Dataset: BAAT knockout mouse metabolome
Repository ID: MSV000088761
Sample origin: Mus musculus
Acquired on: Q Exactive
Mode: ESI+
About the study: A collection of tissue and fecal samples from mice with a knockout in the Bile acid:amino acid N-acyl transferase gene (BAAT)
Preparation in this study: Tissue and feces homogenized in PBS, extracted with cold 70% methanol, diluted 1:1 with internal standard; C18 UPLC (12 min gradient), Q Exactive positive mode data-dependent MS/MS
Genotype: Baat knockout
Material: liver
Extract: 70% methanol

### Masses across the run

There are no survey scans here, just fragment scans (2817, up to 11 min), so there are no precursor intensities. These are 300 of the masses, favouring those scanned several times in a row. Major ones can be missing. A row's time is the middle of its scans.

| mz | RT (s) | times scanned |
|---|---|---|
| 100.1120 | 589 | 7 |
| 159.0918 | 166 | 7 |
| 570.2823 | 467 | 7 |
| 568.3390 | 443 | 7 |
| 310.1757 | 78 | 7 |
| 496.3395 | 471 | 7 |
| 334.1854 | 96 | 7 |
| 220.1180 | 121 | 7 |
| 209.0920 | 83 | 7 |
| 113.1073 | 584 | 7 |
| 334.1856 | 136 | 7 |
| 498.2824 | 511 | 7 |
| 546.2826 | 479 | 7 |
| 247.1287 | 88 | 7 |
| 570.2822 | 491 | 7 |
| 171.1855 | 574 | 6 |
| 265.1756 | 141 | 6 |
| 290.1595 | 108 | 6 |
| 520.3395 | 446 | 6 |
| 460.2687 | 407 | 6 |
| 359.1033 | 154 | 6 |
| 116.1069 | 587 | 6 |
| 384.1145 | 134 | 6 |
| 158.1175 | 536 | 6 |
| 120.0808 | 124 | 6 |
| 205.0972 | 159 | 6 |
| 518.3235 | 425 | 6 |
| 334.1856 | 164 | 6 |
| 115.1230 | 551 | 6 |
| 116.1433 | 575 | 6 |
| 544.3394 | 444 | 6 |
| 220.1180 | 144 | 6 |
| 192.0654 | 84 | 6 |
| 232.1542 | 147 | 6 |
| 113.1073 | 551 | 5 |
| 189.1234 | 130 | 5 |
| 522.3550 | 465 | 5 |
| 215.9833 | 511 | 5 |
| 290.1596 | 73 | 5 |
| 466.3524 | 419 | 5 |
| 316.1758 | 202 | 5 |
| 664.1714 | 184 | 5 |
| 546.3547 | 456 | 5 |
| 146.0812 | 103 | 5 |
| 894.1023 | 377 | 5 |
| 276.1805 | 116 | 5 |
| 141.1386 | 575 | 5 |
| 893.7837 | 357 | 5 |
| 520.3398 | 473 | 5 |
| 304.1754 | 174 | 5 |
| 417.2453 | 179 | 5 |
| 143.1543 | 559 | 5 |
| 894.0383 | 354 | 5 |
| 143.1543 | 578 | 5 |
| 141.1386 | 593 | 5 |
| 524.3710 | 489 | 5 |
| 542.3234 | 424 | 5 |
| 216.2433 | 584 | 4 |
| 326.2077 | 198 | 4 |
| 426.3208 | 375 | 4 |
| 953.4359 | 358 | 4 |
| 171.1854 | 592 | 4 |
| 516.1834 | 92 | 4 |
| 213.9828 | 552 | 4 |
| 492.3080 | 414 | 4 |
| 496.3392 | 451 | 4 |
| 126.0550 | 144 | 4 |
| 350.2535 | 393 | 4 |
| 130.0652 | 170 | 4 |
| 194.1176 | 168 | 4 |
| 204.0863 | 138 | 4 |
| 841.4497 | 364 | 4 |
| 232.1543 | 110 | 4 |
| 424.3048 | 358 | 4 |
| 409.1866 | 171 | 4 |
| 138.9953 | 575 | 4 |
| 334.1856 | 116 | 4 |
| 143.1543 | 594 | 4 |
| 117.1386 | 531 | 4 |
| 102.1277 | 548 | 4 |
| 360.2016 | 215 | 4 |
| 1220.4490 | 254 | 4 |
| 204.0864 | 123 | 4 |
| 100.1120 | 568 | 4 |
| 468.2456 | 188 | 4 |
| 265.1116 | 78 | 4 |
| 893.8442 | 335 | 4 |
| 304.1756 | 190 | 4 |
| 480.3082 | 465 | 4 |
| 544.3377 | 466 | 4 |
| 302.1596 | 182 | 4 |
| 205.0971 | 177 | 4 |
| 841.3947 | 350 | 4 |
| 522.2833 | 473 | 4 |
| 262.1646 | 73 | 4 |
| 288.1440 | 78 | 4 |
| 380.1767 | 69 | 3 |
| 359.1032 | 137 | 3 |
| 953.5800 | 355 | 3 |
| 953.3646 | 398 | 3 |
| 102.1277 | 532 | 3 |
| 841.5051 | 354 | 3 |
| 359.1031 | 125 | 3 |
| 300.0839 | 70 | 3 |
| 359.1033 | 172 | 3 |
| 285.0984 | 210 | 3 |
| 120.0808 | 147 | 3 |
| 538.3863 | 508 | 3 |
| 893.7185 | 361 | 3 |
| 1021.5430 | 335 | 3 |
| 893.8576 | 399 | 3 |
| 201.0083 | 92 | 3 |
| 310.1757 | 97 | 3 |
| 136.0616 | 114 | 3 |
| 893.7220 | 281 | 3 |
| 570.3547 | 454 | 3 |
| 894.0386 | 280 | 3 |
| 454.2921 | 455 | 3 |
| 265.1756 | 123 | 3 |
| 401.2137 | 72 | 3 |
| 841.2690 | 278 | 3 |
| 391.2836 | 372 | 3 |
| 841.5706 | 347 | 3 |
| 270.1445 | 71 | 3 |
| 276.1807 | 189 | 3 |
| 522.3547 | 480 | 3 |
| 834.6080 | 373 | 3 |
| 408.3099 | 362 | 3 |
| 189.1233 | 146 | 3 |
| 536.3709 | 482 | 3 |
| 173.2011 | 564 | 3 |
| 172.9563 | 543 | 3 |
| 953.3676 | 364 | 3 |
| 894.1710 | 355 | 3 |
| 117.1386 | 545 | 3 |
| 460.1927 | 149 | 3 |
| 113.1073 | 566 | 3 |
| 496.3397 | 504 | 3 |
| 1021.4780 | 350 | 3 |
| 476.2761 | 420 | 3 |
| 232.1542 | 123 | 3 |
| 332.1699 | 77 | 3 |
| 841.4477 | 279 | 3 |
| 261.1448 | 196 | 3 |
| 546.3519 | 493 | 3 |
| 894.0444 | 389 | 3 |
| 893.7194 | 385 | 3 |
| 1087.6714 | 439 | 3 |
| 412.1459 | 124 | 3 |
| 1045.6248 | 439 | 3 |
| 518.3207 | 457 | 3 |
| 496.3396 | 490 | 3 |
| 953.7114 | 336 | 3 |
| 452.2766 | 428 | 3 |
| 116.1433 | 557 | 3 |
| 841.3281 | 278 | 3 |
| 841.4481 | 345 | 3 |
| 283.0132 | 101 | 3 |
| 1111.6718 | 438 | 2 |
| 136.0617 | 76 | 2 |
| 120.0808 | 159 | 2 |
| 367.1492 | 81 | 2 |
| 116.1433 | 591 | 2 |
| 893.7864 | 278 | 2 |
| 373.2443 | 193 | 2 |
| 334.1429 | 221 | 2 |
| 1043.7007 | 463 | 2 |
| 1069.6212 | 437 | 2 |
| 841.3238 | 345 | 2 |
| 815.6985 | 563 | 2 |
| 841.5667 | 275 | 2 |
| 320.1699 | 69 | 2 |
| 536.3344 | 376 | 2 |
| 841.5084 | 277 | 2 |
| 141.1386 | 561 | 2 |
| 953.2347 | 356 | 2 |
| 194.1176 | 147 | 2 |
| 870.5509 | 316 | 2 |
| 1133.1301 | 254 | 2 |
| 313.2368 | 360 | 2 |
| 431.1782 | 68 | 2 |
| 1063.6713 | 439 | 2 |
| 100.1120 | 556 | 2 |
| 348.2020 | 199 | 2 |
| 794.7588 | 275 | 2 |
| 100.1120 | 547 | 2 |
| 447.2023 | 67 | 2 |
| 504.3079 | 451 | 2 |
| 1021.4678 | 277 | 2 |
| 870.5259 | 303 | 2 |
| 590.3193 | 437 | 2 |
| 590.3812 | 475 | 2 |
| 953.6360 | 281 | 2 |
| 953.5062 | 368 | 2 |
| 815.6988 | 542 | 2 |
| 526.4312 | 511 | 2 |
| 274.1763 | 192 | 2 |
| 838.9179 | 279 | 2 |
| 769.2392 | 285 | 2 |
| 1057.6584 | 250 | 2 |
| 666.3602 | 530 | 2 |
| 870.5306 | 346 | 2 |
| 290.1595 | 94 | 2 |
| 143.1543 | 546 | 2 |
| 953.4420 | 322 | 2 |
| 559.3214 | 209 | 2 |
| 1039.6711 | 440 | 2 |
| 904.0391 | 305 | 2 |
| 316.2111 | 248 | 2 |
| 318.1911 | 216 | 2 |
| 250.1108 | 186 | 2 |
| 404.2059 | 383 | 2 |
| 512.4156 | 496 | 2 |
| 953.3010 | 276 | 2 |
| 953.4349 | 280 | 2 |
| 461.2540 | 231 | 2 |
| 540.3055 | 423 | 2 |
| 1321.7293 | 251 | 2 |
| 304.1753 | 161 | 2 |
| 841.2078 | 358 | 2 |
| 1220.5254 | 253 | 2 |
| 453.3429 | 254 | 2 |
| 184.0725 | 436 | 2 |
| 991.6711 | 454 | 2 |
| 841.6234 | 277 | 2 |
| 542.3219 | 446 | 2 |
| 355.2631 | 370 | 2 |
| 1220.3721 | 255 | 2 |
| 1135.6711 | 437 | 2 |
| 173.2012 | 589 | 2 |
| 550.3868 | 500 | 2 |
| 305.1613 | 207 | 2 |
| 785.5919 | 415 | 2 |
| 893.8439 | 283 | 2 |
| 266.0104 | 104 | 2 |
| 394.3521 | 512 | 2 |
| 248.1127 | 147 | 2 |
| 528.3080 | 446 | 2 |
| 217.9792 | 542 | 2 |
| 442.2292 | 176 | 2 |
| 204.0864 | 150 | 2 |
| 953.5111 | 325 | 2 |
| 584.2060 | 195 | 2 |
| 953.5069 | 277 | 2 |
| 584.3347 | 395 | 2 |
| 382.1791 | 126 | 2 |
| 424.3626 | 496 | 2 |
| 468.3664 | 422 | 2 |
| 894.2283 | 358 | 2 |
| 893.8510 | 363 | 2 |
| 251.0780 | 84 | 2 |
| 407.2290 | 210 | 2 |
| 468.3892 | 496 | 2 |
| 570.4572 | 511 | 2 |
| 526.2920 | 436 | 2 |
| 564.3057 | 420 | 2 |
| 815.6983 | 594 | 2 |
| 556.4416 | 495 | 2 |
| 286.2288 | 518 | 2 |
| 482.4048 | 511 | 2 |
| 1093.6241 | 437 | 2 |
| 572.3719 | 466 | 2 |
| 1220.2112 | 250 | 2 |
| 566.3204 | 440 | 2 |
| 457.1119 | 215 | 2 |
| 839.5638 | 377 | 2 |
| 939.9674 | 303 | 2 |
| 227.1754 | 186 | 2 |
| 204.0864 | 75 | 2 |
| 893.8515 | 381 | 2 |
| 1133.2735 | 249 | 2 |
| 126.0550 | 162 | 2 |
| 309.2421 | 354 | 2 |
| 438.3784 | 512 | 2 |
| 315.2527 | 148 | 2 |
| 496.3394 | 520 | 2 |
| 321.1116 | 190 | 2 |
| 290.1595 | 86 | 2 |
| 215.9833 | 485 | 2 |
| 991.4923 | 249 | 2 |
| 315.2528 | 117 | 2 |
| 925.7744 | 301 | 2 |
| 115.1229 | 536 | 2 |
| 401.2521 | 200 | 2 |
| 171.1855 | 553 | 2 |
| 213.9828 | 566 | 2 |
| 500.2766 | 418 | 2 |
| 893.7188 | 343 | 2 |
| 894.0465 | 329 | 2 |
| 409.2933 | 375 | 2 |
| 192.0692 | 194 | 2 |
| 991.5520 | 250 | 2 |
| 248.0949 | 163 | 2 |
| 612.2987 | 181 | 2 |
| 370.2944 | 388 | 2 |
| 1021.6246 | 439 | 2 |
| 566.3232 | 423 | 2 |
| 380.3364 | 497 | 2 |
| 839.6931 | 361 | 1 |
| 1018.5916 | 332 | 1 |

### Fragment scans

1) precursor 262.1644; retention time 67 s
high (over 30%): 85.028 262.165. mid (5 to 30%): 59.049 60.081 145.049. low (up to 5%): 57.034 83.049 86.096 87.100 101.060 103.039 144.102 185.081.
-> Level 3: CAR 5:0;O | C12H23NO5 | [M+H]+. Only the carbons, unsaturation and extra oxygens of the chain are known.

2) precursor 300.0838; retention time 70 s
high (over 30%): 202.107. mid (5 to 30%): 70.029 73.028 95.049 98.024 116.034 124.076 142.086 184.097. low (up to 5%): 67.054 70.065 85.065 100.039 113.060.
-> [M+H]+ of C9H18NO8P, probably Phosphopantothenic acid, CC(C)(COP(=O)(O)O)C(O)C(=O)NCCC(=O)O. Estimated probability 0.82. Likely class: Carboxylic acids and derivatives.
Possible structures for C9H18NO8P [M+H]+ (probability):
- Phosphopantothenic acid, CC(C)(COP(=O)(O)O)C(O)C(=O)NCCC(=O)O, p=0.82
- none of these, p=0.18

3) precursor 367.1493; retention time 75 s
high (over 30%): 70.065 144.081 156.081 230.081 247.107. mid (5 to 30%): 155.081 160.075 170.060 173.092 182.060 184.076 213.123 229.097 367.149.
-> [M+H]+ of C17H22N2O7; a weak lead is 1-beta-D-Glucopyranosyl-L-tryptophan, NC(Cc1cn(C2OC(CO)C(O)C(O)C2O)c2ccccc12)C(=O)O or something close to it. This scan alone may not settle the call. Estimated probability 0.63.

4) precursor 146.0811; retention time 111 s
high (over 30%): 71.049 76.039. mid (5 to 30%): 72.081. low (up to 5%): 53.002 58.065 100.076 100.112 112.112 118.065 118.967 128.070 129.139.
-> Peaks explained: 76.039 C2H6NO2+, 71.049 C4H7O+. [M+H]+ of C6H11NO3; best candidate, uncertain: N-Isobutyrylglycine, CC(C)C(=O)NCC(=O)O. Estimated probability 0.67. Likely class: Carboxylic acids and derivatives.
Possible structures for C6H11NO3 [M+H]+ (probability):
- N-Isobutyrylglycine, CC(C)C(=O)NCC(=O)O, p=0.67
- N-butyrylglycine, CCCC(=O)NCC(=O)O, p=0.11
- none of these, p=0.22

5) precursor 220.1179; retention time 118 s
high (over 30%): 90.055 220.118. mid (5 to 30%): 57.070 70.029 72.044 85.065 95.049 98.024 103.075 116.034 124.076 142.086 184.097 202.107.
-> Fragments: 202.107 C9H16NO4+, 184.097 C9H14NO3+, 124.076 C7H10NO+, 116.034 C4H6NO3+, 98.024 C4H4NO2+, 90.055 C3H8NO2+. Putatively pantothenic acid (C9H17NO5, [M+H]+): CC(C)(CO)C(O)C(=O)NCCC(=O)O. Class: Organic oxygen compounds / Organooxygen compounds.

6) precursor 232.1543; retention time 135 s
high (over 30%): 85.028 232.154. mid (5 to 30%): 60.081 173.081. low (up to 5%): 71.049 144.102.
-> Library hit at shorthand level: CAR 4:0 | C11H22NO4 | [M]+. Branching and the place of the chain on the backbone are not determined. (acylcarnitine)

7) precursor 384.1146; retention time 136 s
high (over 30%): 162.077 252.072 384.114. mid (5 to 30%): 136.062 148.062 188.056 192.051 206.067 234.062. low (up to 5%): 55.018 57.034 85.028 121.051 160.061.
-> Fragments: 206.067 C8H8N5O2+, 192.051 C7H6N5O2+, 188.056 C8H6N5O+, 162.077 C7H8N5+, 148.062 C6H6N5+, 136.062 C5H6N5+. [M+H]+ of S-N6-succinyladenosine (C14H17N5O8); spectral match. O=C(O)CC(Nc1ncnc2c1ncn2C1OC(CO)C(O)C1O)C(=O)O. Class: Nucleosides, nucleotides, and analogues > Purine nucleosides.

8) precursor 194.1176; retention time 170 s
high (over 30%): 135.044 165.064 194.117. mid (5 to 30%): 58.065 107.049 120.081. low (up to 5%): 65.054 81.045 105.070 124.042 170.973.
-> [M]+ of C11H16NO2; best candidate, uncertain: (4-carboxyphenyl)methyl-trimethylazanium, C[N+](C)(C)Cc1ccc(C(=O)O)cc1. Estimated probability 0.55.
Possible structures for C11H16NO2 [M]+ (probability):
- (4-carboxyphenyl)methyl-trimethylazanium, C[N+](C)(C)Cc1ccc(C(=O)O)cc1, p=0.55
- (3-carboxyphenyl)methyl-trimethylazanium, C[N+](C)(C)Cc1cccc(C(=O)O)c1, p=0.06
- none of these, p=0.39

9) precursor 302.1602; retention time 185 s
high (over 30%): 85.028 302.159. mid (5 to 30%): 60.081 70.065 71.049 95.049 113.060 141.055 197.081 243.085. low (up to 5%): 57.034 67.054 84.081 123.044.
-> Fragment formulas: 113.060 C6H9O2+, 85.028 C4H5O2+, 60.081 C3H10N+. Level 3: CAR 7:2;O2 | C14H23NO6 | [M+H]+.

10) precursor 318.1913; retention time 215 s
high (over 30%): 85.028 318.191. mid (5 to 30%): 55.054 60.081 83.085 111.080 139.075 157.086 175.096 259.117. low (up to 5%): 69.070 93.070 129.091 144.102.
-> Fragments: 175.096 C8H15O4+, 85.028 C4H5O2+, 83.085 C6H11+. A weak lead: CAR 8:1;O2, C15H27NO6, [M+H]+. Estimated probability 0.69.

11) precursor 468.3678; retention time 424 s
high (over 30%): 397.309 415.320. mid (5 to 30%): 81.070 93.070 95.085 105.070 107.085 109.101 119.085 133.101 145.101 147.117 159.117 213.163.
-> Putatively trihydroxycholestanoic acid (C27H46O5, [M+NH4]+): CC(CCCC(C)C1CCC2C3C(O)CC4CC(O)CCC4(C)C3CC(O)C12C)C(=O)O Alternative with the same formula: CCC1C(O)C2C(CC(O)C3(C)C(C(C)CC(C)C(=O)O)CCC23)C2(C)CCC(O)CC12. Belongs to Lipids and lipid-like molecules > Steroids and steroid derivatives.

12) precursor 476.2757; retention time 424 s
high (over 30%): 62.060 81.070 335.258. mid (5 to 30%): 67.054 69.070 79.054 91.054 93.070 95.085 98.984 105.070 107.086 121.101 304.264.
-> Peaks explained: 335.258 C21H35O3+, 81.070 C6H9+, 67.054 C5H7+, 62.060 C2H8NO+. [M+H]+ of LPE 18:3, C23H42NO7P (rule-based lipid annotation).

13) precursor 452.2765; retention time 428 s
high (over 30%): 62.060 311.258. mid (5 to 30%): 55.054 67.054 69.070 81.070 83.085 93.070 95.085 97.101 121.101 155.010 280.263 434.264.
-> LPE 16:1, C21H42NO7P, [M+H]+; lysophosphatidylethanolamine by its class-specific fragments.

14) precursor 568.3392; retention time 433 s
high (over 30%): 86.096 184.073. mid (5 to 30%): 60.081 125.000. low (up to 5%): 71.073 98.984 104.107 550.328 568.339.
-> Lipid: LPC 22:6 (C30H50NO7P, [M+H]+).

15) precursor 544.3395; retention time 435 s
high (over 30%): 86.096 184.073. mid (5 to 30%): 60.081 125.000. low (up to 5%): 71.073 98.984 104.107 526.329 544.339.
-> [M+H]+ of LPC 20:4, C28H50NO7P (rule-based lipid annotation).

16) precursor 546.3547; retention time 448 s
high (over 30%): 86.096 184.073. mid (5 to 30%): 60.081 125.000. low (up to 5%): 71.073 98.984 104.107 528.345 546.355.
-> LPC 20:3, C28H52NO7P, [M+H]+; lysophosphatidylcholine by its class-specific fragments. The chain is known only by its carbons and double bonds.

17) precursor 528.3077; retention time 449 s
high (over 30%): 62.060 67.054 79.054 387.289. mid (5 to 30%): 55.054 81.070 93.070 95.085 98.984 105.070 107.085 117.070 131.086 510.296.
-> Fragments: 387.289 C25H39O3+, 67.054 C5H7+, 62.060 C2H8NO+. lysophosphatidylethanolamine; LPE 22:5; C27H46NO7P; [M+H]+. Double-bond position and branching are not determined.

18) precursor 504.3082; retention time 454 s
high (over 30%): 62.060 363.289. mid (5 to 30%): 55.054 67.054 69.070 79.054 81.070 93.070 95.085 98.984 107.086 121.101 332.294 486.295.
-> Peaks explained: 363.289 C23H39O3+, 67.054 C5H7+, 62.060 C2H8NO+. Lipid: LPE 20:3 (C25H46NO7P, [M+H]+). The chain is known only by its carbons and double bonds.

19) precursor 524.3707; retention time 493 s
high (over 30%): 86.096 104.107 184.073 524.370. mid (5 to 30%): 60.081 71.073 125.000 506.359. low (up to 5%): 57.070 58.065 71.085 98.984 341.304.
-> lysophosphatidylcholine; LPC 18:0; C26H54NO7P; [M+H]+.

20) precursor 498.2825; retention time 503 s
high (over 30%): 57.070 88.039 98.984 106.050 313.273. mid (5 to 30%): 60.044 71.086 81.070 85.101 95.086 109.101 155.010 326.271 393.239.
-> A weak lead: LPS 16:0, C22H44NO9P, [M+H]+. Estimated probability 0.61.

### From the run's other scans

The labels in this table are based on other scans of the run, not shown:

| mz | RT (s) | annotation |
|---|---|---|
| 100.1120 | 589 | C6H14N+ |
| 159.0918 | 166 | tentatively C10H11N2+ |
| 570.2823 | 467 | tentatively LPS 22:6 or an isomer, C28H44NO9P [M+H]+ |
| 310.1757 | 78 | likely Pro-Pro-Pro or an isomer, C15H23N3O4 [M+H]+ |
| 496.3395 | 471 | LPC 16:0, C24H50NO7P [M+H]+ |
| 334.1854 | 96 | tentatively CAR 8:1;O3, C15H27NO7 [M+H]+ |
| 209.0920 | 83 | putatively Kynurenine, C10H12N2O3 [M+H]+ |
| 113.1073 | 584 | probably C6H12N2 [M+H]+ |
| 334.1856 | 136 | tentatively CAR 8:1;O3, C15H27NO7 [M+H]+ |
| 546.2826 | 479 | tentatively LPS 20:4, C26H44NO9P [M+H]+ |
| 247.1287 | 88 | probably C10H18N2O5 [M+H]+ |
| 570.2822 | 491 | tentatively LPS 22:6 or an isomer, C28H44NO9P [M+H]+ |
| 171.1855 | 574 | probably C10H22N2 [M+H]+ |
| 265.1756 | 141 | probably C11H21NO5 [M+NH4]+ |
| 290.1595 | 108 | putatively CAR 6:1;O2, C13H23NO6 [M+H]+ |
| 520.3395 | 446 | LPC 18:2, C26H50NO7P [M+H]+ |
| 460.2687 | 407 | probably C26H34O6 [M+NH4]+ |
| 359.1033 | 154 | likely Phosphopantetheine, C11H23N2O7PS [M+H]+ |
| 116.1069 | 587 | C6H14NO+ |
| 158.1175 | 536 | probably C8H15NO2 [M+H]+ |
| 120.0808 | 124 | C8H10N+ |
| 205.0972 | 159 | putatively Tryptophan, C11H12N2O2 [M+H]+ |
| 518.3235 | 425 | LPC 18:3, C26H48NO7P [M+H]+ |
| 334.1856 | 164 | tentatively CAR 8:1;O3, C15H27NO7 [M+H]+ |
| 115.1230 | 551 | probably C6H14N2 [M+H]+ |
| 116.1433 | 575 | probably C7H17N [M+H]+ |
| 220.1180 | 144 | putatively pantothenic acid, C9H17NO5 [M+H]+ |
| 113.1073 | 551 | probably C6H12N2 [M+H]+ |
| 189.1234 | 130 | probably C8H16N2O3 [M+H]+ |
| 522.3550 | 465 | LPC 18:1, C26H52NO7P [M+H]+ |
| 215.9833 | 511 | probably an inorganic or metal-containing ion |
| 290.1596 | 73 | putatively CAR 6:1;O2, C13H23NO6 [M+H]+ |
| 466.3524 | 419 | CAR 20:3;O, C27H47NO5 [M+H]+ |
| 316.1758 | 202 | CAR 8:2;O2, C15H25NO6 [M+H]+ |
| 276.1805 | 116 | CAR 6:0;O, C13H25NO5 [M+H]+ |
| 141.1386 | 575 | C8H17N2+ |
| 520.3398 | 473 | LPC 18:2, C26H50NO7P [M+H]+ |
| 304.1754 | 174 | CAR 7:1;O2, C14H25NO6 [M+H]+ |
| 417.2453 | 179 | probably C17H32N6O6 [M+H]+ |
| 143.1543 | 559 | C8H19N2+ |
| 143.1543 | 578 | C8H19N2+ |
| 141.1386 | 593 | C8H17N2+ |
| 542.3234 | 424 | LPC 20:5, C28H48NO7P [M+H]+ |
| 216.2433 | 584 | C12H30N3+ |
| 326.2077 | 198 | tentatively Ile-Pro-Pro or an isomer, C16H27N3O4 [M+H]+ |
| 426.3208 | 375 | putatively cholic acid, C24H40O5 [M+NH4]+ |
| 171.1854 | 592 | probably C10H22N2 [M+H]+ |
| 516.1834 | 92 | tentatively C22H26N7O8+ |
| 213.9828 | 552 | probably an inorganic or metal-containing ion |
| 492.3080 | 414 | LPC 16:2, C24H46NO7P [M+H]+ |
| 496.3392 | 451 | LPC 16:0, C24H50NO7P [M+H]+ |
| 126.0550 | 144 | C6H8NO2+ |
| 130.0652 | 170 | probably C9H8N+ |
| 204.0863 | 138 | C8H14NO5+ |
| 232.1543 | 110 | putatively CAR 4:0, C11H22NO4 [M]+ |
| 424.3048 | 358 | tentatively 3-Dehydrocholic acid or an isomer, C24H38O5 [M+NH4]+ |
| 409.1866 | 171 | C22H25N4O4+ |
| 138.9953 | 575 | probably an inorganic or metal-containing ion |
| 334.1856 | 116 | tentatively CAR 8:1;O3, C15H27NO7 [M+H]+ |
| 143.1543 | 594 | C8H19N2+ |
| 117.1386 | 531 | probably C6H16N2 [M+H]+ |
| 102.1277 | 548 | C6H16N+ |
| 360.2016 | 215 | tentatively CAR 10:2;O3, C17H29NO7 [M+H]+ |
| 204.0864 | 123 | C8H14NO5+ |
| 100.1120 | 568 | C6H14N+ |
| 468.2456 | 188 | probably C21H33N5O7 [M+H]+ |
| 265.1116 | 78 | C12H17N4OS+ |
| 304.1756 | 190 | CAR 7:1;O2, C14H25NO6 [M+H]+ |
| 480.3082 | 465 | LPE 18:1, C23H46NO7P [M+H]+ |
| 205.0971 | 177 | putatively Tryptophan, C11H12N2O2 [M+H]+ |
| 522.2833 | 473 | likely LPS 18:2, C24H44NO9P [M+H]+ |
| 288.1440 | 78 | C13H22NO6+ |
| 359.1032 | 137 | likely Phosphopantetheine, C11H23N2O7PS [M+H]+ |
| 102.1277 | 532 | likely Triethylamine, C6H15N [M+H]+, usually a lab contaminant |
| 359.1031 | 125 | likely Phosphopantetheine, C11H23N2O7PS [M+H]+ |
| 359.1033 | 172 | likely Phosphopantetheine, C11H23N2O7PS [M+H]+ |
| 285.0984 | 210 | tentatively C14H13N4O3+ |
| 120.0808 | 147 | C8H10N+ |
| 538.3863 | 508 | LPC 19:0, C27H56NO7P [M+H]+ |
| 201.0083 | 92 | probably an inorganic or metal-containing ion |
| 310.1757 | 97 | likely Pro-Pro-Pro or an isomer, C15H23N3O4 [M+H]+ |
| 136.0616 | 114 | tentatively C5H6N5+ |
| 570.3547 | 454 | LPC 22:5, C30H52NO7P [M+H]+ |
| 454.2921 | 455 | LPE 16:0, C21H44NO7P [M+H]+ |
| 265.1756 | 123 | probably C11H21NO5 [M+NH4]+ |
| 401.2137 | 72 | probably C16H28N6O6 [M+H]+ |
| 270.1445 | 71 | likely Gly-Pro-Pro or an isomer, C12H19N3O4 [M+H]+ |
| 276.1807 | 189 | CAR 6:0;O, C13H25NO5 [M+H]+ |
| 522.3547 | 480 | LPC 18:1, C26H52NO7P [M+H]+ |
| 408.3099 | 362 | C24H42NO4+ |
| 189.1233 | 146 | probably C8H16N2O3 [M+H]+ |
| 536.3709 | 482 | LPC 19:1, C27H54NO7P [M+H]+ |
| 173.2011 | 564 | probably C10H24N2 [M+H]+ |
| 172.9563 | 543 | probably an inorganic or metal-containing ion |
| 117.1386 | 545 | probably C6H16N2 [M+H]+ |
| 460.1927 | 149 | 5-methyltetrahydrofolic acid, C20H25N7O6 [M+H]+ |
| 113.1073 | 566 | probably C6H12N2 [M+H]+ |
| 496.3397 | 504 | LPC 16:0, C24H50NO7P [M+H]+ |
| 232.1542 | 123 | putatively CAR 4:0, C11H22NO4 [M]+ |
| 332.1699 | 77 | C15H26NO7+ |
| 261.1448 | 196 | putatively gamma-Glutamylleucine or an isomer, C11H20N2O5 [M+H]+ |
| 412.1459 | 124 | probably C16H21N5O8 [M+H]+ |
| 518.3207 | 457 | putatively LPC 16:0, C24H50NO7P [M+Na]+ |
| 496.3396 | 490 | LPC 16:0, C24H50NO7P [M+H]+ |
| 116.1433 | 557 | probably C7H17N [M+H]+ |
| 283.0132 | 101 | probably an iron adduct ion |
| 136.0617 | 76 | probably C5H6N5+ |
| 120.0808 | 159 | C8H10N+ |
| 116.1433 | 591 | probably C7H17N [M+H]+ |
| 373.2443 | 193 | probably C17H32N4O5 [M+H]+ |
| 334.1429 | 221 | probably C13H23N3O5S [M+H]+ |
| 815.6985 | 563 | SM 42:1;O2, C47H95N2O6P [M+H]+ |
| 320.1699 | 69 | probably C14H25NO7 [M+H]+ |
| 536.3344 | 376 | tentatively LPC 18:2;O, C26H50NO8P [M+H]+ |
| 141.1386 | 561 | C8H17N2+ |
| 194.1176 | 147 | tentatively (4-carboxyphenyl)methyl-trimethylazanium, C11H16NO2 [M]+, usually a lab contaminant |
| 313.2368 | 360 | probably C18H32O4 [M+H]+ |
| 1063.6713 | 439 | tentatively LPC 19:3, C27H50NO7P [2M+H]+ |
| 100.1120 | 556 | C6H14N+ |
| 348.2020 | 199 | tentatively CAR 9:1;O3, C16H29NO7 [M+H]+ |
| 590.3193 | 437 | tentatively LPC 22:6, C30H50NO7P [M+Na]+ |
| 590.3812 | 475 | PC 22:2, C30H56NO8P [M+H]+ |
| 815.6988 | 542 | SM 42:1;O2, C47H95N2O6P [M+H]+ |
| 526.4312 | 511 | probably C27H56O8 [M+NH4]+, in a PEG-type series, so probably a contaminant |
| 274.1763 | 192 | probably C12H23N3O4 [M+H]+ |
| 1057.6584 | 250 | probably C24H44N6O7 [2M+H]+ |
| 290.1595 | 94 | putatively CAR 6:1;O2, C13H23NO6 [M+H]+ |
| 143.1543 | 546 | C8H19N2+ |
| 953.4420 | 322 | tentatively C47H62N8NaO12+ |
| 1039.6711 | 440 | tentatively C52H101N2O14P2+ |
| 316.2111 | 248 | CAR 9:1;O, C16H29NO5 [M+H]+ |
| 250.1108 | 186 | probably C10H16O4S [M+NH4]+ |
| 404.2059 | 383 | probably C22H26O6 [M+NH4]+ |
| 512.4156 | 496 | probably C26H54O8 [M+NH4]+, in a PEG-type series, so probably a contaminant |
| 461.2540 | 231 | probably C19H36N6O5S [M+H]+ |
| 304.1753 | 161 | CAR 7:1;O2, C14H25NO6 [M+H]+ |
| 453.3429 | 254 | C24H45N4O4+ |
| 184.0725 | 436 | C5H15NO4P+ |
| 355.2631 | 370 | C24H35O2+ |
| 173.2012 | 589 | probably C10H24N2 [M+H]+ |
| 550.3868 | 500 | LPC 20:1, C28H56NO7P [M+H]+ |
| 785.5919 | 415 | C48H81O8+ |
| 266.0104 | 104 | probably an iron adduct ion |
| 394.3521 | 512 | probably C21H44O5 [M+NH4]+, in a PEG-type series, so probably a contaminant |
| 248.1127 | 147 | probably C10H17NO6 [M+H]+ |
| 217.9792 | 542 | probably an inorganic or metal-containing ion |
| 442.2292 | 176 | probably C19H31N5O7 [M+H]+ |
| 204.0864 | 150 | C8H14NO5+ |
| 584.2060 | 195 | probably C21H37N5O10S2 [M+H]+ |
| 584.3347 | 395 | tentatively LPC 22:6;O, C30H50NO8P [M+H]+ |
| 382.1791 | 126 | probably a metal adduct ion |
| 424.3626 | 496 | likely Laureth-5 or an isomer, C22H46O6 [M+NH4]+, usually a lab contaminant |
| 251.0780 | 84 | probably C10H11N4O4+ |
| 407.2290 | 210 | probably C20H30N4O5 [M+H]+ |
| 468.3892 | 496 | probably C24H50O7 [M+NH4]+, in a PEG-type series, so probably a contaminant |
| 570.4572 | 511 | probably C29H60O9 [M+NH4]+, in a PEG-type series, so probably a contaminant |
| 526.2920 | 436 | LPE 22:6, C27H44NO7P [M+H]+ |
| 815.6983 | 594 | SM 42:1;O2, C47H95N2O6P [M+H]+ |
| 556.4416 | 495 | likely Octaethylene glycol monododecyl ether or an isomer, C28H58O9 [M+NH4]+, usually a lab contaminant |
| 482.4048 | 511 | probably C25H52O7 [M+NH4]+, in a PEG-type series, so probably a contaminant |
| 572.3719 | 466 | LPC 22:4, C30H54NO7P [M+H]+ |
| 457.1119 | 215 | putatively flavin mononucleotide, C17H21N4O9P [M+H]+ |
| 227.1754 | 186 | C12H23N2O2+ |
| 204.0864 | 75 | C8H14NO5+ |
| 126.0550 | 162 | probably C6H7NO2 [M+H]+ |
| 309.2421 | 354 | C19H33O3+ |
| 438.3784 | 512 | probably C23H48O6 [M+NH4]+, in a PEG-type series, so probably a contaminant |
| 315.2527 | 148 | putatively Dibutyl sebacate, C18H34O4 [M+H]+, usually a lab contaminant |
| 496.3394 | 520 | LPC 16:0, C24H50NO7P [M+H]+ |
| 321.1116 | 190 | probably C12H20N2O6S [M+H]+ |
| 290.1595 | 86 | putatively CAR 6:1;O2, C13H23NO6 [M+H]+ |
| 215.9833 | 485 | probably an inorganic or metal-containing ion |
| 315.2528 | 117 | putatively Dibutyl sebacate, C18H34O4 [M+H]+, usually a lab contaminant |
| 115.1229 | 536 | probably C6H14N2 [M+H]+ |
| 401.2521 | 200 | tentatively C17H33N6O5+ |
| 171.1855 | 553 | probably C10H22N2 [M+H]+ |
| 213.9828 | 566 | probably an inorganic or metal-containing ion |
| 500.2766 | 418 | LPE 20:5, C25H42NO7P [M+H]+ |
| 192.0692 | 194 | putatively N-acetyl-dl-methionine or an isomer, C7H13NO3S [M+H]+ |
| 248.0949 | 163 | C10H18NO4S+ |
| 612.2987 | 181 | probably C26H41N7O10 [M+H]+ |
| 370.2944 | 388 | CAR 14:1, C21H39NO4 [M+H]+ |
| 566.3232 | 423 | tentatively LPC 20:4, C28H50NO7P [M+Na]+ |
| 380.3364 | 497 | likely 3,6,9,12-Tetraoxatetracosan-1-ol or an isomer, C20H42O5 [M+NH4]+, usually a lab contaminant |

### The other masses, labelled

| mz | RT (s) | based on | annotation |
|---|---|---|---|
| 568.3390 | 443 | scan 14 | LPC 22:6, C30H50NO7P [M+H]+ |
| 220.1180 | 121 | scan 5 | putatively pantothenic acid, C9H17NO5 [M+H]+ |
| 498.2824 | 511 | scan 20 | tentatively LPS 16:0, C22H44NO9P [M+H]+ |
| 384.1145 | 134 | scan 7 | putatively S-N6-succinyladenosine, C14H17N5O8 [M+H]+ |
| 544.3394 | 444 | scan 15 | LPC 20:4, C28H50NO7P [M+H]+ |
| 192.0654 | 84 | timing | probably [M+H-NH3]+ of the molecule that gives 209.0920 (putatively Kynurenine) |
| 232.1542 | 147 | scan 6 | putatively CAR 4:0, C11H22NO4 [M]+ |
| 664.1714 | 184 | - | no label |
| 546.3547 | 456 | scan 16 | LPC 20:3, C28H52NO7P [M+H]+ |
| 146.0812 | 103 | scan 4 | tentatively N-Isobutyrylglycine, C6H11NO3 [M+H]+ |
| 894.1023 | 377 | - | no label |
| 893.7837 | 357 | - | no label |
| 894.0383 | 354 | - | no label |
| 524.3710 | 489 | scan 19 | LPC 18:0, C26H54NO7P [M+H]+ |
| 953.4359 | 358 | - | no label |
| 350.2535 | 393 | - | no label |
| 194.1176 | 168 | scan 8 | tentatively (4-carboxyphenyl)methyl-trimethylazanium, C11H16NO2 [M]+, usually a lab contaminant |
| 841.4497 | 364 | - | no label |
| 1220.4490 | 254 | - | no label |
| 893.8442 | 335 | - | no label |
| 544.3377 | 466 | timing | probably [M+Na]+ of the molecule that gives 522.3550 (LPC 18:1) |
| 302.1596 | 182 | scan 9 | CAR 7:2;O2, C14H23NO6 [M+H]+ |
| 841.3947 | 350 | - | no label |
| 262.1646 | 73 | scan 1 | CAR 5:0;O, C12H23NO5 [M+H]+ |
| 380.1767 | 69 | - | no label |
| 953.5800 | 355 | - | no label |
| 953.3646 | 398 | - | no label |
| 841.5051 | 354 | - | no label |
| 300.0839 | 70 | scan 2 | likely Phosphopantothenic acid, C9H18NO8P [M+H]+ |
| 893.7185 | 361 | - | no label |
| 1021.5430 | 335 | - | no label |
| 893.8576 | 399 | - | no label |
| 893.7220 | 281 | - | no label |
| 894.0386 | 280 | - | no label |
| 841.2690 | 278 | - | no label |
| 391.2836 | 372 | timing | probably [M+H-H2O]+ of the molecule that gives 426.3208 (putatively cholic acid) |
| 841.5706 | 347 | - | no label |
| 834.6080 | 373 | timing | probably [2M+NH4]+ of the molecule that gives 426.3208 (putatively cholic acid) |
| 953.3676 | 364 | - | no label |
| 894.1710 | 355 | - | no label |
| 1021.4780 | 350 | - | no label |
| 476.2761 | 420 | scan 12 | LPE 18:3, C23H42NO7P [M+H]+ |
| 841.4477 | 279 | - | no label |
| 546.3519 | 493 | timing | probably [M+Na]+ of the molecule that gives 524.3710 (LPC 18:0) |
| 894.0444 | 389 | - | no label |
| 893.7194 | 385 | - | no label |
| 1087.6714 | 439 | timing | probably [2M+H]+ of the molecule that gives 544.3394 (LPC 20:4) |
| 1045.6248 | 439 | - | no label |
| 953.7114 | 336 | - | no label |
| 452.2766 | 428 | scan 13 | LPE 16:1, C21H42NO7P [M+H]+ |
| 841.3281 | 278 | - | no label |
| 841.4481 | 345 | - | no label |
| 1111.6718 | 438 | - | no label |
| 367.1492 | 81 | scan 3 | tentatively 1-beta-D-Glucopyranosyl-L-tryptophan or an isomer, C17H22N2O7 [M+H]+ |
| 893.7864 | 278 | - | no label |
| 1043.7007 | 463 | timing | probably [2M+H]+ of the molecule that gives 522.3550 (LPC 18:1) |
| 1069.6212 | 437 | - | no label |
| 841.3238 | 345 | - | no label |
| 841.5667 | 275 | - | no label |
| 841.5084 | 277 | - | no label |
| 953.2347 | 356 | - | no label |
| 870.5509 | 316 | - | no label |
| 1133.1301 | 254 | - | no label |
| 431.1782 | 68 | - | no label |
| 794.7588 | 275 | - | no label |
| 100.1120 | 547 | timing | probably [M+H-NH3]+ of the molecule that gives 117.1386 (C6H16N2) |
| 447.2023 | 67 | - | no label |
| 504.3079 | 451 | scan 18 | LPE 20:3, C25H46NO7P [M+H]+ |
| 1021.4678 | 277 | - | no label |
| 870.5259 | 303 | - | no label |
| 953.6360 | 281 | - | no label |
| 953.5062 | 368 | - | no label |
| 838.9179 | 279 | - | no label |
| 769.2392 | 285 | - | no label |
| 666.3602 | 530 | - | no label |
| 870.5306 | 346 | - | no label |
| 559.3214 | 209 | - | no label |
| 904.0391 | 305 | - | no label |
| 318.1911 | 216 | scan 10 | tentatively CAR 8:1;O2, C15H27NO6 [M+H]+ |
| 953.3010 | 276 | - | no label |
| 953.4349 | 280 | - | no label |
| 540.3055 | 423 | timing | probably [M+Na]+ of the molecule that gives 518.3235 (LPC 18:3) |
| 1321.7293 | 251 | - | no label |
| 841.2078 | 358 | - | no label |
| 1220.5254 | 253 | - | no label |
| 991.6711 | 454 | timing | probably [2M+H]+ of the molecule that gives 496.3392 (LPC 16:0) |
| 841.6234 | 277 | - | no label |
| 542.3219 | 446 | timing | probably [M+Na]+ of the molecule that gives 520.3395 (LPC 18:2) |
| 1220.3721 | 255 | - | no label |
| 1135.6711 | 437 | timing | probably [2M+H]+ of the molecule that gives 590.3193 (tentatively LPC 22:6) |
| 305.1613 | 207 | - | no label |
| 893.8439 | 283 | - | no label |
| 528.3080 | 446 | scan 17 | LPE 22:5, C27H46NO7P [M+H]+ |
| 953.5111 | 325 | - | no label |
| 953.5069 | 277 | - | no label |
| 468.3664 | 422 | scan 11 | putatively trihydroxycholestanoic acid or an isomer, C27H46O5 [M+NH4]+ |
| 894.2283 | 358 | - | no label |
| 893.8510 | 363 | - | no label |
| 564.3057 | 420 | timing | probably [M+Na]+ of the molecule that gives 542.3234 (LPC 20:5) |
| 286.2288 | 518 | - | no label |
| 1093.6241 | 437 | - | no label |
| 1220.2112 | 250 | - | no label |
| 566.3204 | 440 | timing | probably [M+Na]+ of the molecule that gives 544.3394 (LPC 20:4) |
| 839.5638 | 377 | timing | probably [2M+Na]+ of the molecule that gives 426.3208 (putatively cholic acid) |
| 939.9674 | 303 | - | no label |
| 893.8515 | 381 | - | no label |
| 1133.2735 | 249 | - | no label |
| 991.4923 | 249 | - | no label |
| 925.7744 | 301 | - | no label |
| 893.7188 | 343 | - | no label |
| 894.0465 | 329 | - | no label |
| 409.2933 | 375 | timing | probably [M+H]+ of the molecule that gives 426.3208 (putatively cholic acid) |
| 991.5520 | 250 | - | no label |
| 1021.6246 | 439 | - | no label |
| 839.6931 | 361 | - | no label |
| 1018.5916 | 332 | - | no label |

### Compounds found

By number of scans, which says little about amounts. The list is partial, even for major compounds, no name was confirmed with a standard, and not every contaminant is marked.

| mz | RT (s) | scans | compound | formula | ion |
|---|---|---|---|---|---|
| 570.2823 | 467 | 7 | tentatively LPS 22:6 or an isomer | C28H44NO9P | [M+H]+ |
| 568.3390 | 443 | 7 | LPC 22:6 | C30H50NO7P | [M+H]+ |
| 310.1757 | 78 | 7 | likely Pro-Pro-Pro or an isomer | C15H23N3O4 | [M+H]+ |
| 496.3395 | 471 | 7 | LPC 16:0 | C24H50NO7P | [M+H]+ |
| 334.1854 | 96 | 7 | tentatively CAR 8:1;O3 | C15H27NO7 | [M+H]+ |
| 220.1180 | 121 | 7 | putatively pantothenic acid | C9H17NO5 | [M+H]+ |
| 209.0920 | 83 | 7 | putatively Kynurenine | C10H12N2O3 | [M+H]+ |
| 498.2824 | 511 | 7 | tentatively LPS 16:0 | C22H44NO9P | [M+H]+ |
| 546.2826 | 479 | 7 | tentatively LPS 20:4 | C26H44NO9P | [M+H]+ |
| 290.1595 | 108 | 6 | putatively CAR 6:1;O2 | C13H23NO6 | [M+H]+ |
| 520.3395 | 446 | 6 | LPC 18:2 | C26H50NO7P | [M+H]+ |
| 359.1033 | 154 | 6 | likely Phosphopantetheine | C11H23N2O7PS | [M+H]+ |
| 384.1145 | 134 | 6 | putatively S-N6-succinyladenosine | C14H17N5O8 | [M+H]+ |
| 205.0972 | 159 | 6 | putatively Tryptophan | C11H12N2O2 | [M+H]+ |
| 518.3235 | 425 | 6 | LPC 18:3 | C26H48NO7P | [M+H]+ |
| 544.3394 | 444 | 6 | LPC 20:4 | C28H50NO7P | [M+H]+ |
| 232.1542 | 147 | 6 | putatively CAR 4:0 | C11H22NO4 | [M]+ |
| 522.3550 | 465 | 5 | LPC 18:1 | C26H52NO7P | [M+H]+ |
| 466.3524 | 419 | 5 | CAR 20:3;O | C27H47NO5 | [M+H]+ |
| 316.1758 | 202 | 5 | CAR 8:2;O2 | C15H25NO6 | [M+H]+ |
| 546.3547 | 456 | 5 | LPC 20:3 | C28H52NO7P | [M+H]+ |
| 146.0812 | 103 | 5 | tentatively N-Isobutyrylglycine | C6H11NO3 | [M+H]+ |
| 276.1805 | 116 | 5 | CAR 6:0;O | C13H25NO5 | [M+H]+ |
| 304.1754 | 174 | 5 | CAR 7:1;O2 | C14H25NO6 | [M+H]+ |
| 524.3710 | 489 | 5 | LPC 18:0 | C26H54NO7P | [M+H]+ |
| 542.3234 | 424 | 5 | LPC 20:5 | C28H48NO7P | [M+H]+ |
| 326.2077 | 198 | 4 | tentatively Ile-Pro-Pro or an isomer | C16H27N3O4 | [M+H]+ |
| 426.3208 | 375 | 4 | putatively cholic acid | C24H40O5 | [M+NH4]+ |
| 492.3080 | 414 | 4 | LPC 16:2 | C24H46NO7P | [M+H]+ |
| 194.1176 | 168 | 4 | tentatively (4-carboxyphenyl)methyl-trimethylazanium, usually a lab contaminant | C11H16NO2 | [M]+ |
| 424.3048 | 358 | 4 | tentatively 3-Dehydrocholic acid or an isomer | C24H38O5 | [M+NH4]+ |
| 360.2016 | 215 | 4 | tentatively CAR 10:2;O3 | C17H29NO7 | [M+H]+ |
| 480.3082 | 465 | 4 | LPE 18:1 | C23H46NO7P | [M+H]+ |
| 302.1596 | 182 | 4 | CAR 7:2;O2 | C14H23NO6 | [M+H]+ |
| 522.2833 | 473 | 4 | likely LPS 18:2 | C24H44NO9P | [M+H]+ |
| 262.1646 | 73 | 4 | CAR 5:0;O | C12H23NO5 | [M+H]+ |
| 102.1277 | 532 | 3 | likely Triethylamine, usually a lab contaminant | C6H15N | [M+H]+ |
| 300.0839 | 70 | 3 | likely Phosphopantothenic acid | C9H18NO8P | [M+H]+ |
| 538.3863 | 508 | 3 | LPC 19:0 | C27H56NO7P | [M+H]+ |
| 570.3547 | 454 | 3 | LPC 22:5 | C30H52NO7P | [M+H]+ |
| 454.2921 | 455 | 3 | LPE 16:0 | C21H44NO7P | [M+H]+ |
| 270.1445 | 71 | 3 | likely Gly-Pro-Pro or an isomer | C12H19N3O4 | [M+H]+ |
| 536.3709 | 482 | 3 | LPC 19:1 | C27H54NO7P | [M+H]+ |
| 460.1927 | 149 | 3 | 5-methyltetrahydrofolic acid | C20H25N7O6 | [M+H]+ |
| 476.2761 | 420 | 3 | LPE 18:3 | C23H42NO7P | [M+H]+ |
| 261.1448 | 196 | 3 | putatively gamma-Glutamylleucine or an isomer | C11H20N2O5 | [M+H]+ |
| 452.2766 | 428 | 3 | LPE 16:1 | C21H42NO7P | [M+H]+ |
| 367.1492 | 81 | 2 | tentatively 1-beta-D-Glucopyranosyl-L-tryptophan or an isomer | C17H22N2O7 | [M+H]+ |
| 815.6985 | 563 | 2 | SM 42:1;O2 | C47H95N2O6P | [M+H]+ |
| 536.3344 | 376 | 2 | tentatively LPC 18:2;O | C26H50NO8P | [M+H]+ |
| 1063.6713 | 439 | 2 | tentatively LPC 19:3 | C27H50NO7P | [2M+H]+ |
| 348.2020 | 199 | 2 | tentatively CAR 9:1;O3 | C16H29NO7 | [M+H]+ |
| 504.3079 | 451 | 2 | LPE 20:3 | C25H46NO7P | [M+H]+ |
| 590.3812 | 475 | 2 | PC 22:2 | C30H56NO8P | [M+H]+ |
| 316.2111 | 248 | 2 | CAR 9:1;O | C16H29NO5 | [M+H]+ |
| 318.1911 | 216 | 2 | tentatively CAR 8:1;O2 | C15H27NO6 | [M+H]+ |
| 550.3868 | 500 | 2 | LPC 20:1 | C28H56NO7P | [M+H]+ |
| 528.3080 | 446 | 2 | LPE 22:5 | C27H46NO7P | [M+H]+ |
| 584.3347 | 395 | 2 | tentatively LPC 22:6;O | C30H50NO8P | [M+H]+ |
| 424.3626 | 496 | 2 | likely Laureth-5 or an isomer, usually a lab contaminant | C22H46O6 | [M+NH4]+ |
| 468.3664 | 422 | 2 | putatively trihydroxycholestanoic acid or an isomer | C27H46O5 | [M+NH4]+ |
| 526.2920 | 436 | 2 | LPE 22:6 | C27H44NO7P | [M+H]+ |
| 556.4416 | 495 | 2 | likely Octaethylene glycol monododecyl ether or an isomer, usually a lab contaminant | C28H58O9 | [M+NH4]+ |
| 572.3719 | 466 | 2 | LPC 22:4 | C30H54NO7P | [M+H]+ |
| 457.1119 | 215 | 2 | putatively flavin mononucleotide | C17H21N4O9P | [M+H]+ |
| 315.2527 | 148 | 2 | putatively Dibutyl sebacate, usually a lab contaminant | C18H34O4 | [M+H]+ |
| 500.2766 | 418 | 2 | LPE 20:5 | C25H42NO7P | [M+H]+ |
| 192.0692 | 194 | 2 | putatively N-acetyl-dl-methionine or an isomer | C7H13NO3S | [M+H]+ |
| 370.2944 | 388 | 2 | CAR 14:1 | C21H39NO4 | [M+H]+ |
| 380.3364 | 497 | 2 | likely 3,6,9,12-Tetraoxatetracosan-1-ol or an isomer, usually a lab contaminant | C20H42O5 | [M+NH4]+ |